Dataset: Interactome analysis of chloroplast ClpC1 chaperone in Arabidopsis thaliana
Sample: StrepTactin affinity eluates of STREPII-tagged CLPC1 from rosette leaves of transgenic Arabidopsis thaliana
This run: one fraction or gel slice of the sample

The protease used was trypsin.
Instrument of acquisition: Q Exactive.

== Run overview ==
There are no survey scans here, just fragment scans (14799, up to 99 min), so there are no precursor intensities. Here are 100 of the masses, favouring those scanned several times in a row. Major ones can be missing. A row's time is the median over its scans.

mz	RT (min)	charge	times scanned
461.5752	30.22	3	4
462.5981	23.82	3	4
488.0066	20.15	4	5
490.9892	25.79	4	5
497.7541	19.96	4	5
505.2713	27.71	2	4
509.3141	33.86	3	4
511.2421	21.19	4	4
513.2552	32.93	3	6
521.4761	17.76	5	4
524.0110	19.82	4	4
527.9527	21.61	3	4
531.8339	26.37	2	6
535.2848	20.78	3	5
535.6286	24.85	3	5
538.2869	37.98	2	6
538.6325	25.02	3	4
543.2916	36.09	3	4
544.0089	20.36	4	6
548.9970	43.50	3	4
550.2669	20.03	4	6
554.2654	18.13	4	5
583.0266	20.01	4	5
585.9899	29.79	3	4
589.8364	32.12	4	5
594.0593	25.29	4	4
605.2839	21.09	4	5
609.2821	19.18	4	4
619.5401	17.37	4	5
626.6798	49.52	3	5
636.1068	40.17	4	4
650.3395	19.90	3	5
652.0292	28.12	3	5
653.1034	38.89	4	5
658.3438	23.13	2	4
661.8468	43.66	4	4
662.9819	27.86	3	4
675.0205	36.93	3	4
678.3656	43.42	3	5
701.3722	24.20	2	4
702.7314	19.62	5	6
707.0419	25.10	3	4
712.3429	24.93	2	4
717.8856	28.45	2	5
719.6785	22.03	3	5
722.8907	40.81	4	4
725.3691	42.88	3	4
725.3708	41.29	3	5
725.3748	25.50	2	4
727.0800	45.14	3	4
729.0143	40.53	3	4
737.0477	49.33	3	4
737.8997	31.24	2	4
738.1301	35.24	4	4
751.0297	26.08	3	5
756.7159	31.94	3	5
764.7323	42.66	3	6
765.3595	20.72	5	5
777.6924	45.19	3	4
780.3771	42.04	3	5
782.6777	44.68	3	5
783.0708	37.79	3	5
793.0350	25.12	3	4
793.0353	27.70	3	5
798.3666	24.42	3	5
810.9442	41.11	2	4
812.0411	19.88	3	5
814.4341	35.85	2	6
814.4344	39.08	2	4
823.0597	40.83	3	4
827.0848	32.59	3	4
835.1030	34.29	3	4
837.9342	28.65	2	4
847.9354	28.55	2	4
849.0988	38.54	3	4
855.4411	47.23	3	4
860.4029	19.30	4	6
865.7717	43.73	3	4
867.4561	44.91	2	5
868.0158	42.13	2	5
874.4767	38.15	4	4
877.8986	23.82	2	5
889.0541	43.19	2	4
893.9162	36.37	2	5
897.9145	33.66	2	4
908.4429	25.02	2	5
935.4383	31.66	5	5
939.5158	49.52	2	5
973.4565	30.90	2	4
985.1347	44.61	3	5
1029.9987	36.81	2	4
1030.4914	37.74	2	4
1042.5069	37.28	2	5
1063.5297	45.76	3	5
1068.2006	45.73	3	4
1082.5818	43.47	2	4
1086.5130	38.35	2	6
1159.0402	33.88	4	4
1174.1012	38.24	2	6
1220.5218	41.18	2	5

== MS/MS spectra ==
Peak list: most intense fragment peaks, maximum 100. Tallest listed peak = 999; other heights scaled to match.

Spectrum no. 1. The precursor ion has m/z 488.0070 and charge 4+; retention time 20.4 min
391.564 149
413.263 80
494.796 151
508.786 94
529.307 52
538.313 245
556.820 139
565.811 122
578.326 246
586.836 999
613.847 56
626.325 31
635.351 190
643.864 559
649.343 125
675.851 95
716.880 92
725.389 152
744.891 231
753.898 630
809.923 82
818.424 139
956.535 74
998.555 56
Labelled peaks: 413.263: y7++ | 494.796: y8++ | 538.313: y9++ | 586.836: y10++ | 391.564: y10+++ | 643.864: y11++ | 725.389: y12++ | 753.898: y13++ | 818.424: y14++ | 529.307: y9-H2O++ | 578.326: y10-NH3++ | 635.351: y11-NH3++ | 716.880: y12-NH3++ | 744.891: y13-H2O++ | 809.923: y14-NH3++
Peptide: VVDEGYNPSYGARPLRR (0.99)
Source protein: Chaperone protein ClpC1, chloroplastic (CLPC1, Q9FI56)

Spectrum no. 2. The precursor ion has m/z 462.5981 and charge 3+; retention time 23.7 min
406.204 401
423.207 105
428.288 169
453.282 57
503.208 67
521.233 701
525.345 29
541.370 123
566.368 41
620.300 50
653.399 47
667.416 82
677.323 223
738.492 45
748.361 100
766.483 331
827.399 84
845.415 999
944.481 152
Labelled peaks: 406.204: y4 | 521.233: y5 | 620.300: y6 | 677.323: y7 | 748.361: y8 | 845.415: y9 | 423.207: y9++ | 944.481: y10 | 541.370: b5 | 766.483: b8 | 827.399: y9-H2O | 738.492: a8 | 428.288: internal-SLKV
Peptide: ISLKVPAGVDSGSR (0.99)
Source protein: Chaperone protein dnaJ A6, chloroplastic (DJA6, Q9SJZ7)

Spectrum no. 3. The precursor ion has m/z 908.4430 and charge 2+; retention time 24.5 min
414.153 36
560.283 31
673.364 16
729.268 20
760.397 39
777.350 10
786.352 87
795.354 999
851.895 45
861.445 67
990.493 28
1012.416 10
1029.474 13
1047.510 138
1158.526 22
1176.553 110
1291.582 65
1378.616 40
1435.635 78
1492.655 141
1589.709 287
Labelled peaks: 560.283: y5 | 673.364: y6 | 760.397: y7 | 861.445: y8 | 990.493: y9 | 1047.510: y10 | 1176.553: y11 | 1291.582: y12 | 1378.616: y13 | 1435.635: y14 | 1492.655: y15 | 1589.709: y16 | 795.354: y16++ | 851.895: y17++ | 786.352: y16-H2O++
Peptide: ILPGGSDEGETSIEQAGR (0.99)
Source protein: Alanine-tRNA ligase, putative (DUF760) (At1g48450, Q9LP80)

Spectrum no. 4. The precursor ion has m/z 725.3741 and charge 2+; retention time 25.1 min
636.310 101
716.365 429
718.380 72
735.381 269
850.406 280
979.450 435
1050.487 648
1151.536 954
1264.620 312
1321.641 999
Labelled peaks: 636.310: y5 | 735.381: y6 | 850.406: y7 | 979.450: y8 | 1050.487: y9 | 1151.536: y10 | 1264.620: y11 | 1321.641: y12 | 716.365: p-H2O++
Peptide: KGLTAEDVNEAFR (0.99)
Source protein: Glyceraldehyde-3-phosphate dehydrogenase GAPB, chloroplastic (GAPB, P25857)

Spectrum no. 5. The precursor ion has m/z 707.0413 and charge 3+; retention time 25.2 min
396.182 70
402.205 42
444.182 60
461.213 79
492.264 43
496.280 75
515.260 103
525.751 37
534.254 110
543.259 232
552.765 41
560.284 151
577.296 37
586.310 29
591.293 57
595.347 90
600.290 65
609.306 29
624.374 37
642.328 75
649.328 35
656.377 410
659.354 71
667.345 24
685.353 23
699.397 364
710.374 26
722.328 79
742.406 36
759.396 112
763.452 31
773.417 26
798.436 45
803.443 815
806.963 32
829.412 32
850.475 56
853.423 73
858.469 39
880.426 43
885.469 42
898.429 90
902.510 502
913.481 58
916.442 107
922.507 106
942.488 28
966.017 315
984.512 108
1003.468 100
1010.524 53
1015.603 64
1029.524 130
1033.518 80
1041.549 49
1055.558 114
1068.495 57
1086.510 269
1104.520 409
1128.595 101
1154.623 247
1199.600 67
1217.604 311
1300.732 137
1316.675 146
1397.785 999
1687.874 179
Labelled peaks: 656.377: y7 | 803.443: y8 | 902.510: y9 | 1015.603: y10 | 1300.732: y13 | 1397.785: y14 | 699.397: y14++ | 763.452: y15++ | 806.963: y16++ | 850.475: y17++ | 922.507: y19++ | 966.017: y20++ | 722.328: b8 | 916.442: b10 | 1003.468: b11 | 1104.520: b12 | 552.765: b12++ | 1217.604: b13 | 609.306: b13++ | 1316.675: b14 | 853.423: b18++ | 798.436: y16-NH3++ | 898.429: b10-H2O | 1086.510: b12-H2O | 1199.600: b13-H2O | 880.426: b19-NH3++ | 496.280: internal-PPSTI | 595.347: internal-PPSTIV
Peptide: TSSGSSSKPPSTIVFGNAAVPK (0.99)
Source protein: Eukaryotic aspartyl protease family protein (F15G16.210, Q9M356)

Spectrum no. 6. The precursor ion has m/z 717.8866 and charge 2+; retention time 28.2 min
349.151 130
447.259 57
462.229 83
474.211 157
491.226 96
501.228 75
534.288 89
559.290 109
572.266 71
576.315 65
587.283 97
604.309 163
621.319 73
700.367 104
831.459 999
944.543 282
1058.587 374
Labelled peaks: 447.259: y5 | 534.288: y6 | 621.319: y7 | 831.459: y9 | 944.543: y10 | 1058.587: y11 | 491.226: b5 | 604.309: b6 | 587.283: b6-NH3 | 700.367: b7-NH3 | 576.315: a6 | 349.151: internal-SFN | 501.228: internal-PSSTGA
Peptide: AASFNIIPSSTGAAK (0.90)
Source protein: Glyceraldehyde-3-phosphate dehydrogenase GAPC2, cytosolic (GAPC2, Q9FX54) (or a close relative)

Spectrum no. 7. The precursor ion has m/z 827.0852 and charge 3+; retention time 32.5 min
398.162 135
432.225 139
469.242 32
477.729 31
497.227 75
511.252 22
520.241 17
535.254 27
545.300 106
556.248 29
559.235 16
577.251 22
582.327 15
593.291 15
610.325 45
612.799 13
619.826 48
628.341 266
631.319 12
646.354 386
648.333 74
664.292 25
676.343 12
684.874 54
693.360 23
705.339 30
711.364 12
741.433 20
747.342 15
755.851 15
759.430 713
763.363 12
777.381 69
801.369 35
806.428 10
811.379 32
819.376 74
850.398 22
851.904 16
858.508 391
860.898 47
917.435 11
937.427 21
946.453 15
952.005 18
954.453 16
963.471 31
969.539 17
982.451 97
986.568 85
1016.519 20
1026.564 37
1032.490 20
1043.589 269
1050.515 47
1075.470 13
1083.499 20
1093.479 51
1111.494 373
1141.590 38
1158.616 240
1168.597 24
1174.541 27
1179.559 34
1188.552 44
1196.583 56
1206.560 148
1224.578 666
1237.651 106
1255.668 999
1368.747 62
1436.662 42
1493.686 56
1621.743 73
Labelled peaks: 432.225: y4 | 545.300: y5 | 646.354: y6 | 759.430: y7 | 858.508: y8 | 986.568: y9 | 1043.589: y10 | 1158.616: y11 | 1255.668: y12 | 628.341: y12++ | 1368.747: y13 | 684.874: y13++ | 952.005: y17++ | 1016.519: y18++ | 1196.583: y22++ | 577.251: b6 | 705.339: b7 | 819.376: b8 | 982.451: b9 | 1111.494: b10 | 556.248: b10++ | 1224.578: b11 | 612.799: b11++ | 1436.662: b13 | 1493.686: b14 | 747.342: b14++ | 1621.743: b15 | 811.379: b15++ | 860.898: b16++ | 917.435: b17++ | 741.433: y7-H2O | 969.539: y9-NH3 | 1026.564: y10-NH3 | 1141.590: y11-NH3 | 1237.651: y12-H2O | 619.826: y12-NH3++ | 559.235: b6-H2O | 801.369: b8-H2O | 1093.479: b10-H2O | 1206.560: b11-H2O | 851.904: b16-H2O++ | 954.453: a9 | 1083.499: a10 | 520.241: internal-NYEL | 535.254: internal-EKNY | 610.325: internal-PDGQVI
Peptide: SSSSVEKNYELPDGQVITIGAER (0.99)
Source protein: Actin-7 (ACT7, P53492)

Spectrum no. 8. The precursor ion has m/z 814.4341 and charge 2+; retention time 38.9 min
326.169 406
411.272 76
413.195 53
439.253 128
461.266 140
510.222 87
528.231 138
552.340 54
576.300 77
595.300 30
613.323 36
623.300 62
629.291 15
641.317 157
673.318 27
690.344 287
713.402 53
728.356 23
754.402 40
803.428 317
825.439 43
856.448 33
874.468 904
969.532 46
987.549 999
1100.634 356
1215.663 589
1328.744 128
Labelled peaks: 576.300: y6 | 690.344: y7 | 803.428: y8 | 874.468: y9 | 987.549: y10 | 1100.634: y11 | 1215.663: y12 | 1328.744: y13 | 713.402: y14++ | 528.231: b5 | 641.317: b6 | 754.402: b7 | 825.439: b8 | 673.318: y7-NH3 | 856.448: y9-H2O | 969.532: y10-H2O | 510.222: b5-H2O | 623.300: b6-H2O | 613.323: a6 | 326.169: internal-PLD | 439.253: internal-PLDI | 552.340: internal-PLDII
Peptide: DSPLDIIAINDTGGVK (0.99)
Source protein: Glyceraldehyde-3-phosphate dehydrogenase GAPA1, chloroplastic (GAPA1, P25856)

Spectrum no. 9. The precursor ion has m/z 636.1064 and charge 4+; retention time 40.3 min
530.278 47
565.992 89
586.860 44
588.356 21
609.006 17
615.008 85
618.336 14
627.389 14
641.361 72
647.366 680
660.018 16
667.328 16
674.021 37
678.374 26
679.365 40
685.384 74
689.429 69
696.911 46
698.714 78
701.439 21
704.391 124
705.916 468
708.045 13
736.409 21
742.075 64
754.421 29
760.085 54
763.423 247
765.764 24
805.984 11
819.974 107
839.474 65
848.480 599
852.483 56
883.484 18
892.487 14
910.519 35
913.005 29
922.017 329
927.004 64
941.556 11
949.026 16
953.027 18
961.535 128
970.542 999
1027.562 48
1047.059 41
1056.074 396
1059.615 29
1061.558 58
Labelled peaks: 588.356: y5 | 701.439: y6 | 1059.615: y10 | 586.860: y11++ | 705.916: y13++ | 763.423: y14++ | 819.974: y15++ | 848.480: y16++ | 565.992: y16+++ | 922.017: y17++ | 615.008: y17+++ | 970.542: y18++ | 647.366: y18+++ | 1027.562: y19++ | 685.384: y19+++ | 1056.074: y20++ | 704.391: y20+++ | 742.075: y21+++ | 765.764: y22+++ | 941.556: y9-NH3 | 696.911: y13-H2O++ | 754.421: y14-H2O++ | 839.474: y16-H2O++ | 913.005: y17-H2O++ | 961.535: y18-H2O++ | 1047.059: y20-H2O++
Peptide: VFAIGNPFGLDHTLTTGVISGLRR (0.99)
Source protein: Protease Do-like 1, chloroplastic (DEGP1, O22609)

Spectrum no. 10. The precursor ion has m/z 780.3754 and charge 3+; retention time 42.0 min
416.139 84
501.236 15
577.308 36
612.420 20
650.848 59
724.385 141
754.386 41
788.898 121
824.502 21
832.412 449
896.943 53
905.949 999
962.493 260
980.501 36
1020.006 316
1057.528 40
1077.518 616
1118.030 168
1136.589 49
Labelled peaks: 754.386: y8 | 577.308: y12++ | 650.848: y13++ | 724.385: y14++ | 788.898: y15++ | 832.412: y16++ | 905.949: y17++ | 962.493: y18++ | 1020.006: y19++ | 1077.518: y20++ | 416.139: b4 | 980.501: y10-NH3 | 1136.589: y12-NH3 | 896.943: y17-H2O++
Peptide: NADDIFSEFFGVSRPSGPSGPR (0.90)
Source protein: At2g20550 (At2g20550, Q9SIL4)

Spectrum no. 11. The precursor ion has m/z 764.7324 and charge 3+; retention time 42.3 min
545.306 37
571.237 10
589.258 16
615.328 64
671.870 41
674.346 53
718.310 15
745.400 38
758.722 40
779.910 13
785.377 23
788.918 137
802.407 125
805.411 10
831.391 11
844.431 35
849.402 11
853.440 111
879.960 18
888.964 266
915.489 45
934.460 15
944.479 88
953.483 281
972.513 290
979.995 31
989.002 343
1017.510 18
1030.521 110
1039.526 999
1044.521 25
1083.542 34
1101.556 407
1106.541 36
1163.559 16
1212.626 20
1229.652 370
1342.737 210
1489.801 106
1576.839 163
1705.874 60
Labelled peaks: 545.306: y4 | 674.346: y5 | 802.407: y6 | 915.489: y7 | 972.513: y8 | 1101.556: y9 | 1229.652: y10 | 615.328: y10++ | 1342.737: y11 | 671.870: y11++ | 1489.801: y12 | 745.400: y12++ | 1576.839: y13 | 788.918: y13++ | 1705.874: y14 | 853.440: y14++ | 888.964: y15++ | 953.483: y16++ | 989.002: y17++ | 1039.526: y18++ | 1083.542: y9-H2O | 1212.626: y10-NH3 | 779.910: y13-H2O++ | 844.431: y14-H2O++ | 879.960: y15-H2O++ | 944.479: y16-H2O++ | 979.995: y17-H2O++ | 1030.521: y18-H2O++ | 785.377: b8-H2O | 758.722: p-H2O+++
Peptide: TLTAEAESFLKEGIQEQLER (0.99)
Source protein: ATP synthase subunit alpha, chloroplastic (atpA, P56757)

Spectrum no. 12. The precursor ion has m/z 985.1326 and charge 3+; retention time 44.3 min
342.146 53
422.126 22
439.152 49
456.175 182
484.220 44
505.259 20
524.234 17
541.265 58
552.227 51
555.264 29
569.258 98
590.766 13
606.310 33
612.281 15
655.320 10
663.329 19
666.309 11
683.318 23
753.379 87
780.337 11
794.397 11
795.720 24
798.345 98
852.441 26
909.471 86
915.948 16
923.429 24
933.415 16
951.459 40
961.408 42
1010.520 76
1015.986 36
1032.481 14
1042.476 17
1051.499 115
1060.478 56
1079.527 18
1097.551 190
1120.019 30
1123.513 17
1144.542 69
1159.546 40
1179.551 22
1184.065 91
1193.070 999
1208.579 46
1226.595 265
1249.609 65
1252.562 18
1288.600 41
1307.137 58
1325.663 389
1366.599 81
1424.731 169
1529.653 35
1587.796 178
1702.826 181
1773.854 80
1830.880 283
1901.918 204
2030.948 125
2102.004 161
Labelled peaks: 505.259: y4 | 606.310: y5 | 753.379: y6 | 852.441: y7 | 909.471: y8 | 1010.520: y9 | 1097.551: y10 | 1226.595: y11 | 1325.663: y12 | 663.329: y12++ | 1424.731: y13 | 1587.796: y14 | 794.397: y14++ | 1702.826: y15 | 1773.854: y16 | 1830.880: y17 | 915.948: y17++ | 1901.918: y18 | 951.459: y18++ | 2030.948: y19 | 1015.986: y19++ | 2102.004: y20 | 1051.499: y20++ | 1144.542: y21++ | 1193.070: y22++ | 1249.609: y23++ | 1307.137: y24++ | 456.175: b4 | 569.258: b5 | 666.309: b6 | 923.429: b8 | 1123.513: b10 | 1366.599: b13 | 1529.653: b14 | 1079.527: y10-H2O | 1208.579: y11-H2O | 1184.065: y22-H2O++ | 439.152: b4-NH3 | 552.227: b5-NH3 | 541.265: a5 | 484.220: internal-PWAE | 612.281: internal-PWAEAG
Peptide: NPEDIPWAEAGADYVVESTGVFTDKDK (0.99)
Source protein: Glyceraldehyde-3-phosphate dehydrogenase GAPC1, cytosolic (GAPC1, P25858)

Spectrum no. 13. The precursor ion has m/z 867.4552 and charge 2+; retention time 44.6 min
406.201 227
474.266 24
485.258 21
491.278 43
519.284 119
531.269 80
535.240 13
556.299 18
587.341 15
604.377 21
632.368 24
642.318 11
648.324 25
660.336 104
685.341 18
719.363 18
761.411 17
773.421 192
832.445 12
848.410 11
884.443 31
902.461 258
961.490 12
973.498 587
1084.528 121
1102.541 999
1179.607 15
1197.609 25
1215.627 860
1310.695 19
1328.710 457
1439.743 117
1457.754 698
Labelled peaks: 660.336: y5 | 773.421: y6 | 902.461: y7 | 973.498: y8 | 1102.541: y9 | 1215.627: y10 | 1328.710: y11 | 1457.754: y12 | 406.201: b3 | 519.284: b4 | 632.368: b5 | 761.411: b6 | 832.445: b7 | 961.490: b8 | 642.318: y5-H2O | 884.443: y7-H2O | 1084.528: y9-H2O | 1197.609: y10-H2O | 1310.695: y11-H2O | 1439.743: y12-H2O | 604.377: a5
Peptide: YIELLEAEIEELNR (0.99)
Source protein: At1g63610 (F24D7.19, Q9CAC8)

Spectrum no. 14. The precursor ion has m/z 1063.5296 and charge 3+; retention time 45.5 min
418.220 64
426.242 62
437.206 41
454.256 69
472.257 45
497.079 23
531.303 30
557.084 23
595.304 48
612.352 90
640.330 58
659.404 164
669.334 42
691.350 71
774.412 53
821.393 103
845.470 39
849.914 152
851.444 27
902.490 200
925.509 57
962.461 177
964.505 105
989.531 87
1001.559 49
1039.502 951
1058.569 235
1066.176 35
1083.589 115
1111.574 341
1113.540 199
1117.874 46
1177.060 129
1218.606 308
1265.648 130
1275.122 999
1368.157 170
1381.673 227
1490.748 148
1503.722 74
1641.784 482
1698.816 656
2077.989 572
Labelled peaks: 418.220: y3 | 531.303: y4 | 659.404: y5 | 774.412: y6 | 845.470: y7 | 902.490: y8 | 1001.559: y9 | 1058.569: y10 | 1218.606: y11 | 1381.673: y12 | 691.350: y12++ | 1641.784: y14 | 821.393: y14++ | 1698.816: y15 | 849.914: y15++ | 962.461: y17++ | 2077.989: y19 | 1039.502: y19++ | 1177.060: y22++ | 1275.122: y24++ | 1368.157: y25++ | 640.330: b5 | 964.505: b9 | 1111.574: b10 | 1265.648: b12 | 1490.748: b14 | 472.257: internal-PVGAF
Peptide: WPLGWPVGAFPGPQGPYYC[Carbamidomethyl]GVGADKIWGR (0.99)
Source protein: Glutamine synthetase, chloroplastic/mitochondrial (GLN2, Q43127)

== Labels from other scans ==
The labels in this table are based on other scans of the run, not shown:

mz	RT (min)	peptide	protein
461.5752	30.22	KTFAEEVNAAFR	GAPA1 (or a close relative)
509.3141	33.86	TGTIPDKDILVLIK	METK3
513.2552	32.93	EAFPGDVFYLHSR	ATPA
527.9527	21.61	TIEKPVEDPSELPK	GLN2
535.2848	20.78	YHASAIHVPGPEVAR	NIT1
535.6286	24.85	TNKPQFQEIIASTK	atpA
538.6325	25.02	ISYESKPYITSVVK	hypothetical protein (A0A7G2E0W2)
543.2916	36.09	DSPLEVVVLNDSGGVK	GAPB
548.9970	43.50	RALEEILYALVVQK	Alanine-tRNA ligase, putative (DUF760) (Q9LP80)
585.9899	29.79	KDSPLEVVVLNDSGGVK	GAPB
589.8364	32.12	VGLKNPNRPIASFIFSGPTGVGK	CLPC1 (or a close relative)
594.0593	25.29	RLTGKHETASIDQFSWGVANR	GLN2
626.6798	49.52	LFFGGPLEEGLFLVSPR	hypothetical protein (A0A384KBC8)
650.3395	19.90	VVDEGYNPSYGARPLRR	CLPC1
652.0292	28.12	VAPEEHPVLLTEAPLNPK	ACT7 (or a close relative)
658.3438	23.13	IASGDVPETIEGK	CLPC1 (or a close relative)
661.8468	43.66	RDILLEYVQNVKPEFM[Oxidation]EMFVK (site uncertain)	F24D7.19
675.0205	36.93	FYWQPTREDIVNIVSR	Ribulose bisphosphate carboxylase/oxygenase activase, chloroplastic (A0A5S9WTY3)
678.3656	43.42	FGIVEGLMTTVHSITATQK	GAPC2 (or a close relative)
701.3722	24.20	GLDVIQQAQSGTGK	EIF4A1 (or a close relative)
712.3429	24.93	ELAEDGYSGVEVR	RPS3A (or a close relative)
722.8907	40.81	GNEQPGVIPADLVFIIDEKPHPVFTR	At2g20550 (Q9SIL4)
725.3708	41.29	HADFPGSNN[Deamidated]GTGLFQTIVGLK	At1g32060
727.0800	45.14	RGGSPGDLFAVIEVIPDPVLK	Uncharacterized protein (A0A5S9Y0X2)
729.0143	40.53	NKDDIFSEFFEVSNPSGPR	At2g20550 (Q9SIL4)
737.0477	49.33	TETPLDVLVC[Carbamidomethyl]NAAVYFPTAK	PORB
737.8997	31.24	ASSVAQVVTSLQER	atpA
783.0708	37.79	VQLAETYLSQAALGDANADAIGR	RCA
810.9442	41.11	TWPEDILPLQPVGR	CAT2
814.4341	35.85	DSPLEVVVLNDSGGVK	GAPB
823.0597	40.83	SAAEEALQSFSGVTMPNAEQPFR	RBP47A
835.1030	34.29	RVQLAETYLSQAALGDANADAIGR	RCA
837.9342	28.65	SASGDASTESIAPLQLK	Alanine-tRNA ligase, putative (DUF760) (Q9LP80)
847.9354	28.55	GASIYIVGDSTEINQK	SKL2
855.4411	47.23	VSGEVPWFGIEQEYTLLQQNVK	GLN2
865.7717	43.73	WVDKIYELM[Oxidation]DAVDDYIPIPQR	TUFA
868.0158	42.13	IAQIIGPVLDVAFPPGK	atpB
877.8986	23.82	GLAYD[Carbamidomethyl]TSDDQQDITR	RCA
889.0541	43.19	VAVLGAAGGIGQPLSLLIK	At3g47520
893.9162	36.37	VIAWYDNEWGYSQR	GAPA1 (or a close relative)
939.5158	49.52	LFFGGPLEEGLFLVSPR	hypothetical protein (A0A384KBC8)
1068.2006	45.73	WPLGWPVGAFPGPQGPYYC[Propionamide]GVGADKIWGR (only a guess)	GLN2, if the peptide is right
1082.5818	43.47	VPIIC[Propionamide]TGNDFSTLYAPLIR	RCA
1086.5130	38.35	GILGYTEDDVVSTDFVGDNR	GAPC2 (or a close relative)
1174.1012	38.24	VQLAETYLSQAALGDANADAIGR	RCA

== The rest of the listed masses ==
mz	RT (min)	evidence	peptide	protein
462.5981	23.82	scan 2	ISLKVPAGVDSGSR	DJA6
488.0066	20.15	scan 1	VVDEGYNPSYGARPLRR	CLPC1
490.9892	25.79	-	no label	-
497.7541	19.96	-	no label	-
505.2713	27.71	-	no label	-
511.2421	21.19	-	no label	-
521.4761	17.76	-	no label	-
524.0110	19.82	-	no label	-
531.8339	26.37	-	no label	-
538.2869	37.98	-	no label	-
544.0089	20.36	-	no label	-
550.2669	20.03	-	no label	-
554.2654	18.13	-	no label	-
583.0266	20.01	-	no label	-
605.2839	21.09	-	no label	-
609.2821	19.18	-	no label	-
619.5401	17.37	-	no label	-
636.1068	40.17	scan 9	VFAIGNPFGLDHTLTTGVISGLRR	DEGP1
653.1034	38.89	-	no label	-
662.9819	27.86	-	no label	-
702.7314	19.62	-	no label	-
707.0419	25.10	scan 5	TSSGSSSKPPSTIVFGNAAVPK	F15G16.210
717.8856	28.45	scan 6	AASFNIIPSSTGAAK	GAPC2 (or a close relative)
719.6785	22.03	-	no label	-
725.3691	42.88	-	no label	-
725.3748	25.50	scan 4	KGLTAEDVNEAFR	GAPB
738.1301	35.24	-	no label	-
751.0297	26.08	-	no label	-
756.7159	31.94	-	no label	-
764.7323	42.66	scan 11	TLTAEAESFLKEGIQEQLER	atpA
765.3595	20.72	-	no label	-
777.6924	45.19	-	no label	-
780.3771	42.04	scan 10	NADDIFSEFFGVSRPSGPSGPR	At2g20550 (Q9SIL4)
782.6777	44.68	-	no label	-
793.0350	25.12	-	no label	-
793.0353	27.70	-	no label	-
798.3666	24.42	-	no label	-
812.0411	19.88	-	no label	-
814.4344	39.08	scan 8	DSPLDIIAINDTGGVK	GAPA1
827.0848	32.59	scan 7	SSSSVEKNYELPDGQVITIGAER	ACT7
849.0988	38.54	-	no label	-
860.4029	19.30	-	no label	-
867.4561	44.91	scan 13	YIELLEAEIEELNR	F24D7.19
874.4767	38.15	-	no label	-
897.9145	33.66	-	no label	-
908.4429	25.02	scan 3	ILPGGSDEGETSIEQAGR	Alanine-tRNA ligase, putative (DUF760) (Q9LP80)
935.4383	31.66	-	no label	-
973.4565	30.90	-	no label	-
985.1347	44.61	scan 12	NPEDIPWAEAGADYVVESTGVFTDKDK	GAPC1
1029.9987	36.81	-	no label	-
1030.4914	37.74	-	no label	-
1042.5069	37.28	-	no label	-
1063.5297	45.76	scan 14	WPLGWPVGAFPGPQGPYYC[Carbamidomethyl]GVGADKIWGR	GLN2
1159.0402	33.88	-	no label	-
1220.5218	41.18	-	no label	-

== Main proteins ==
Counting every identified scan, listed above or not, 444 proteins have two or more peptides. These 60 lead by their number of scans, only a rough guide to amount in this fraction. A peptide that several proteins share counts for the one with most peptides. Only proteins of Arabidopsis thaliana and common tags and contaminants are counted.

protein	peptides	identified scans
Chaperone protein ClpC1, chloroplastic (CLPC1, Q9FI56)	78	526
Ribulose bisphosphate carboxylase/oxygenase activase, chloroplastic (RCA, P10896)	40	181
Glyceraldehyde-3-phosphate dehydrogenase GAPA1, chloroplastic (GAPA1, P25856)	23	122
Glyceraldehyde-3-phosphate dehydrogenase GAPC2, cytosolic (GAPC2, Q9FX54)	23	105
At1g63610 (F24D7.19, Q9CAC8)	23	91
ATP synthase subunit alpha, chloroplastic (atpA, P56757)	27	86
Trypsin (P00761, Sus scrofa), a common contaminant	17	77
Glutamine synthetase, chloroplastic/mitochondrial (GLN2, Q43127)	23	75
Polyadenylate-binding protein RBP47A (RBP47A, F4I3B3)	12	75
Alanine-tRNA ligase, putative (DUF760) (At1g48450, Q9LP80)	26	71
Nitrilase 1 (NIT1, P32961)	20	70
Elongation factor Tu, chloroplastic (TUFA, P17745)	22	64
Glyceraldehyde-3-phosphate dehydrogenase GAPB, chloroplastic (GAPB, P25857)	20	64
Chaperone protein dnaJ A6, chloroplastic (DJA6, Q9SJZ7)	23	57
Actin-7 (ACT7, P53492)	16	55
Phosphoglycerate kinase 1, chloroplastic (PGK1, Q9LD57)	22	54
Phosphoribulokinase, chloroplastic (At1g32060, P25697)	16	54
At2g20550 (At2g20550, Q9SIL4)	15	53
Probable inactive shikimate kinase like 2, chloroplastic (SKL2, O82290)	27	50
Glycolate oxidase 1 (GLO1, Q9LRR9)	20	50
Protease Do-like 1, chloroplastic (DEGP1, O22609)	13	46
Flocculation protein (DUF1296) (At3g07660, Q0WUY5)	24	45
Protochlorophyllide reductase B, chloroplastic (PORB, P21218)	14	40
Uncharacterized protein (C24_LOCUS20762, A0A5S9Y0X2)	19	39
Glyceraldehyde-3-phosphate dehydrogenase GAPA2, chloroplastic (GAPA2, Q9LPW0)	10	39
ATP synthase subunit beta, chloroplastic (atpB, P19366)	18	36
Transketolase-1, chloroplastic (TKL-1, Q8RWV0)	19	35
Ribulose bisphosphate carboxylase large chain (rbcL, O03042)	19	32
Ferredoxin--NADP reductase, leaf isozyme 1, chloroplastic (LFNR1, Q9FKW6)	14	32
hypothetical protein (At3g29240, A0A384KBC8)	10	32
Isocitrate dehydrogenase [NAD] catalytic subunit 5, mitochondrial (IDH5, Q945K7)	17	30
5-methyltetrahydropteroyltriglutamate--homocysteine methyltransferase 1 (MS1, O50008)	16	30
S-adenosylmethionine synthase 4 (METK4, Q9LUT2)	16	29
Tubulin beta-4 chain (TUBB4, P24636)	13	29
Elongation factor 1-alpha 1 (A1, P0DH99)	13	29
Fructose-bisphosphate aldolase 2, chloroplastic (FBA2, Q944G9)	13	28
Eukaryotic initiation factor 4A-1 (EIF4A1, P41376)	12	27
Actin-8 (ACT8, Q96293) (or a close relative)	8	27
F14M2.10 protein (F14M2.10, Q9LQ30)	11	26
Isocitrate dehydrogenase [NAD] regulatory subunit 1, mitochondrial (IDH1, Q8LFC0)	15	24
Magnesium-chelatase subunit ChlI-1, chloroplastic (CHLI1, P16127)	16	23
Elongation factor Tu, mitochondrial (TUFA, Q9ZT91)	13	23
Chloroplast stem-loop binding protein of 41 kDa b, chloroplastic (CSP41B, Q9SA52)	12	23
Small ribosomal subunit protein bS1c (RPS1, Q93VC7)	15	22
UV-B-induced protein At3g17800, chloroplastic (At3g17800, Q9LVJ0)	13	22
Ribulose bisphosphate carboxylase/oxygenase activase, chloroplastic (At1g73110, A0A5S9WTY3)	12	22
ATP synthase subunit alpha, mitochondrial (ATPA, P92549)	9	22
ATP sulfurylase 1, chloroplastic (APS1, Q9LIK9)	12	21
Tubulin alpha-6 chain (TUBA6, P29511)	12	21
5'-adenylylsulfate reductase 2, chloroplastic (APR2, P92981)	13	20
Large ribosomal subunit protein uL1c (RPL1, Q9LY66)	12	20
5-amino-6-(5-phospho-D-ribitylamino)uracil phosphatase, chloroplastic (PYRP2, Q9LDD5)	11	20
MAR-binding filament-like protein (At2g14910, O82329)	11	20
Catalase-3 (CAT3, Q42547)	10	20
5'-adenylylsulfate reductase 1, chloroplastic (APR1, P92979)	10	20
Keratin, type II cytoskeletal 1 (KRT1, P04264, Homo sapiens), a common contaminant	14	19
Phenylalanine--tRNA ligase, chloroplastic/mitochondrial (At3g58140, Q94K73)	9	19
Bifunctional nuclease 1 (BBD1, Q9FWS6)	5	19
Aspartate aminotransferase, cytoplasmic isozyme 1 (ASP2, P46645)	12	18
Protein ASPARTIC PROTEASE IN GUARD CELL 1 (ASPG1, Q9LS40)	9	18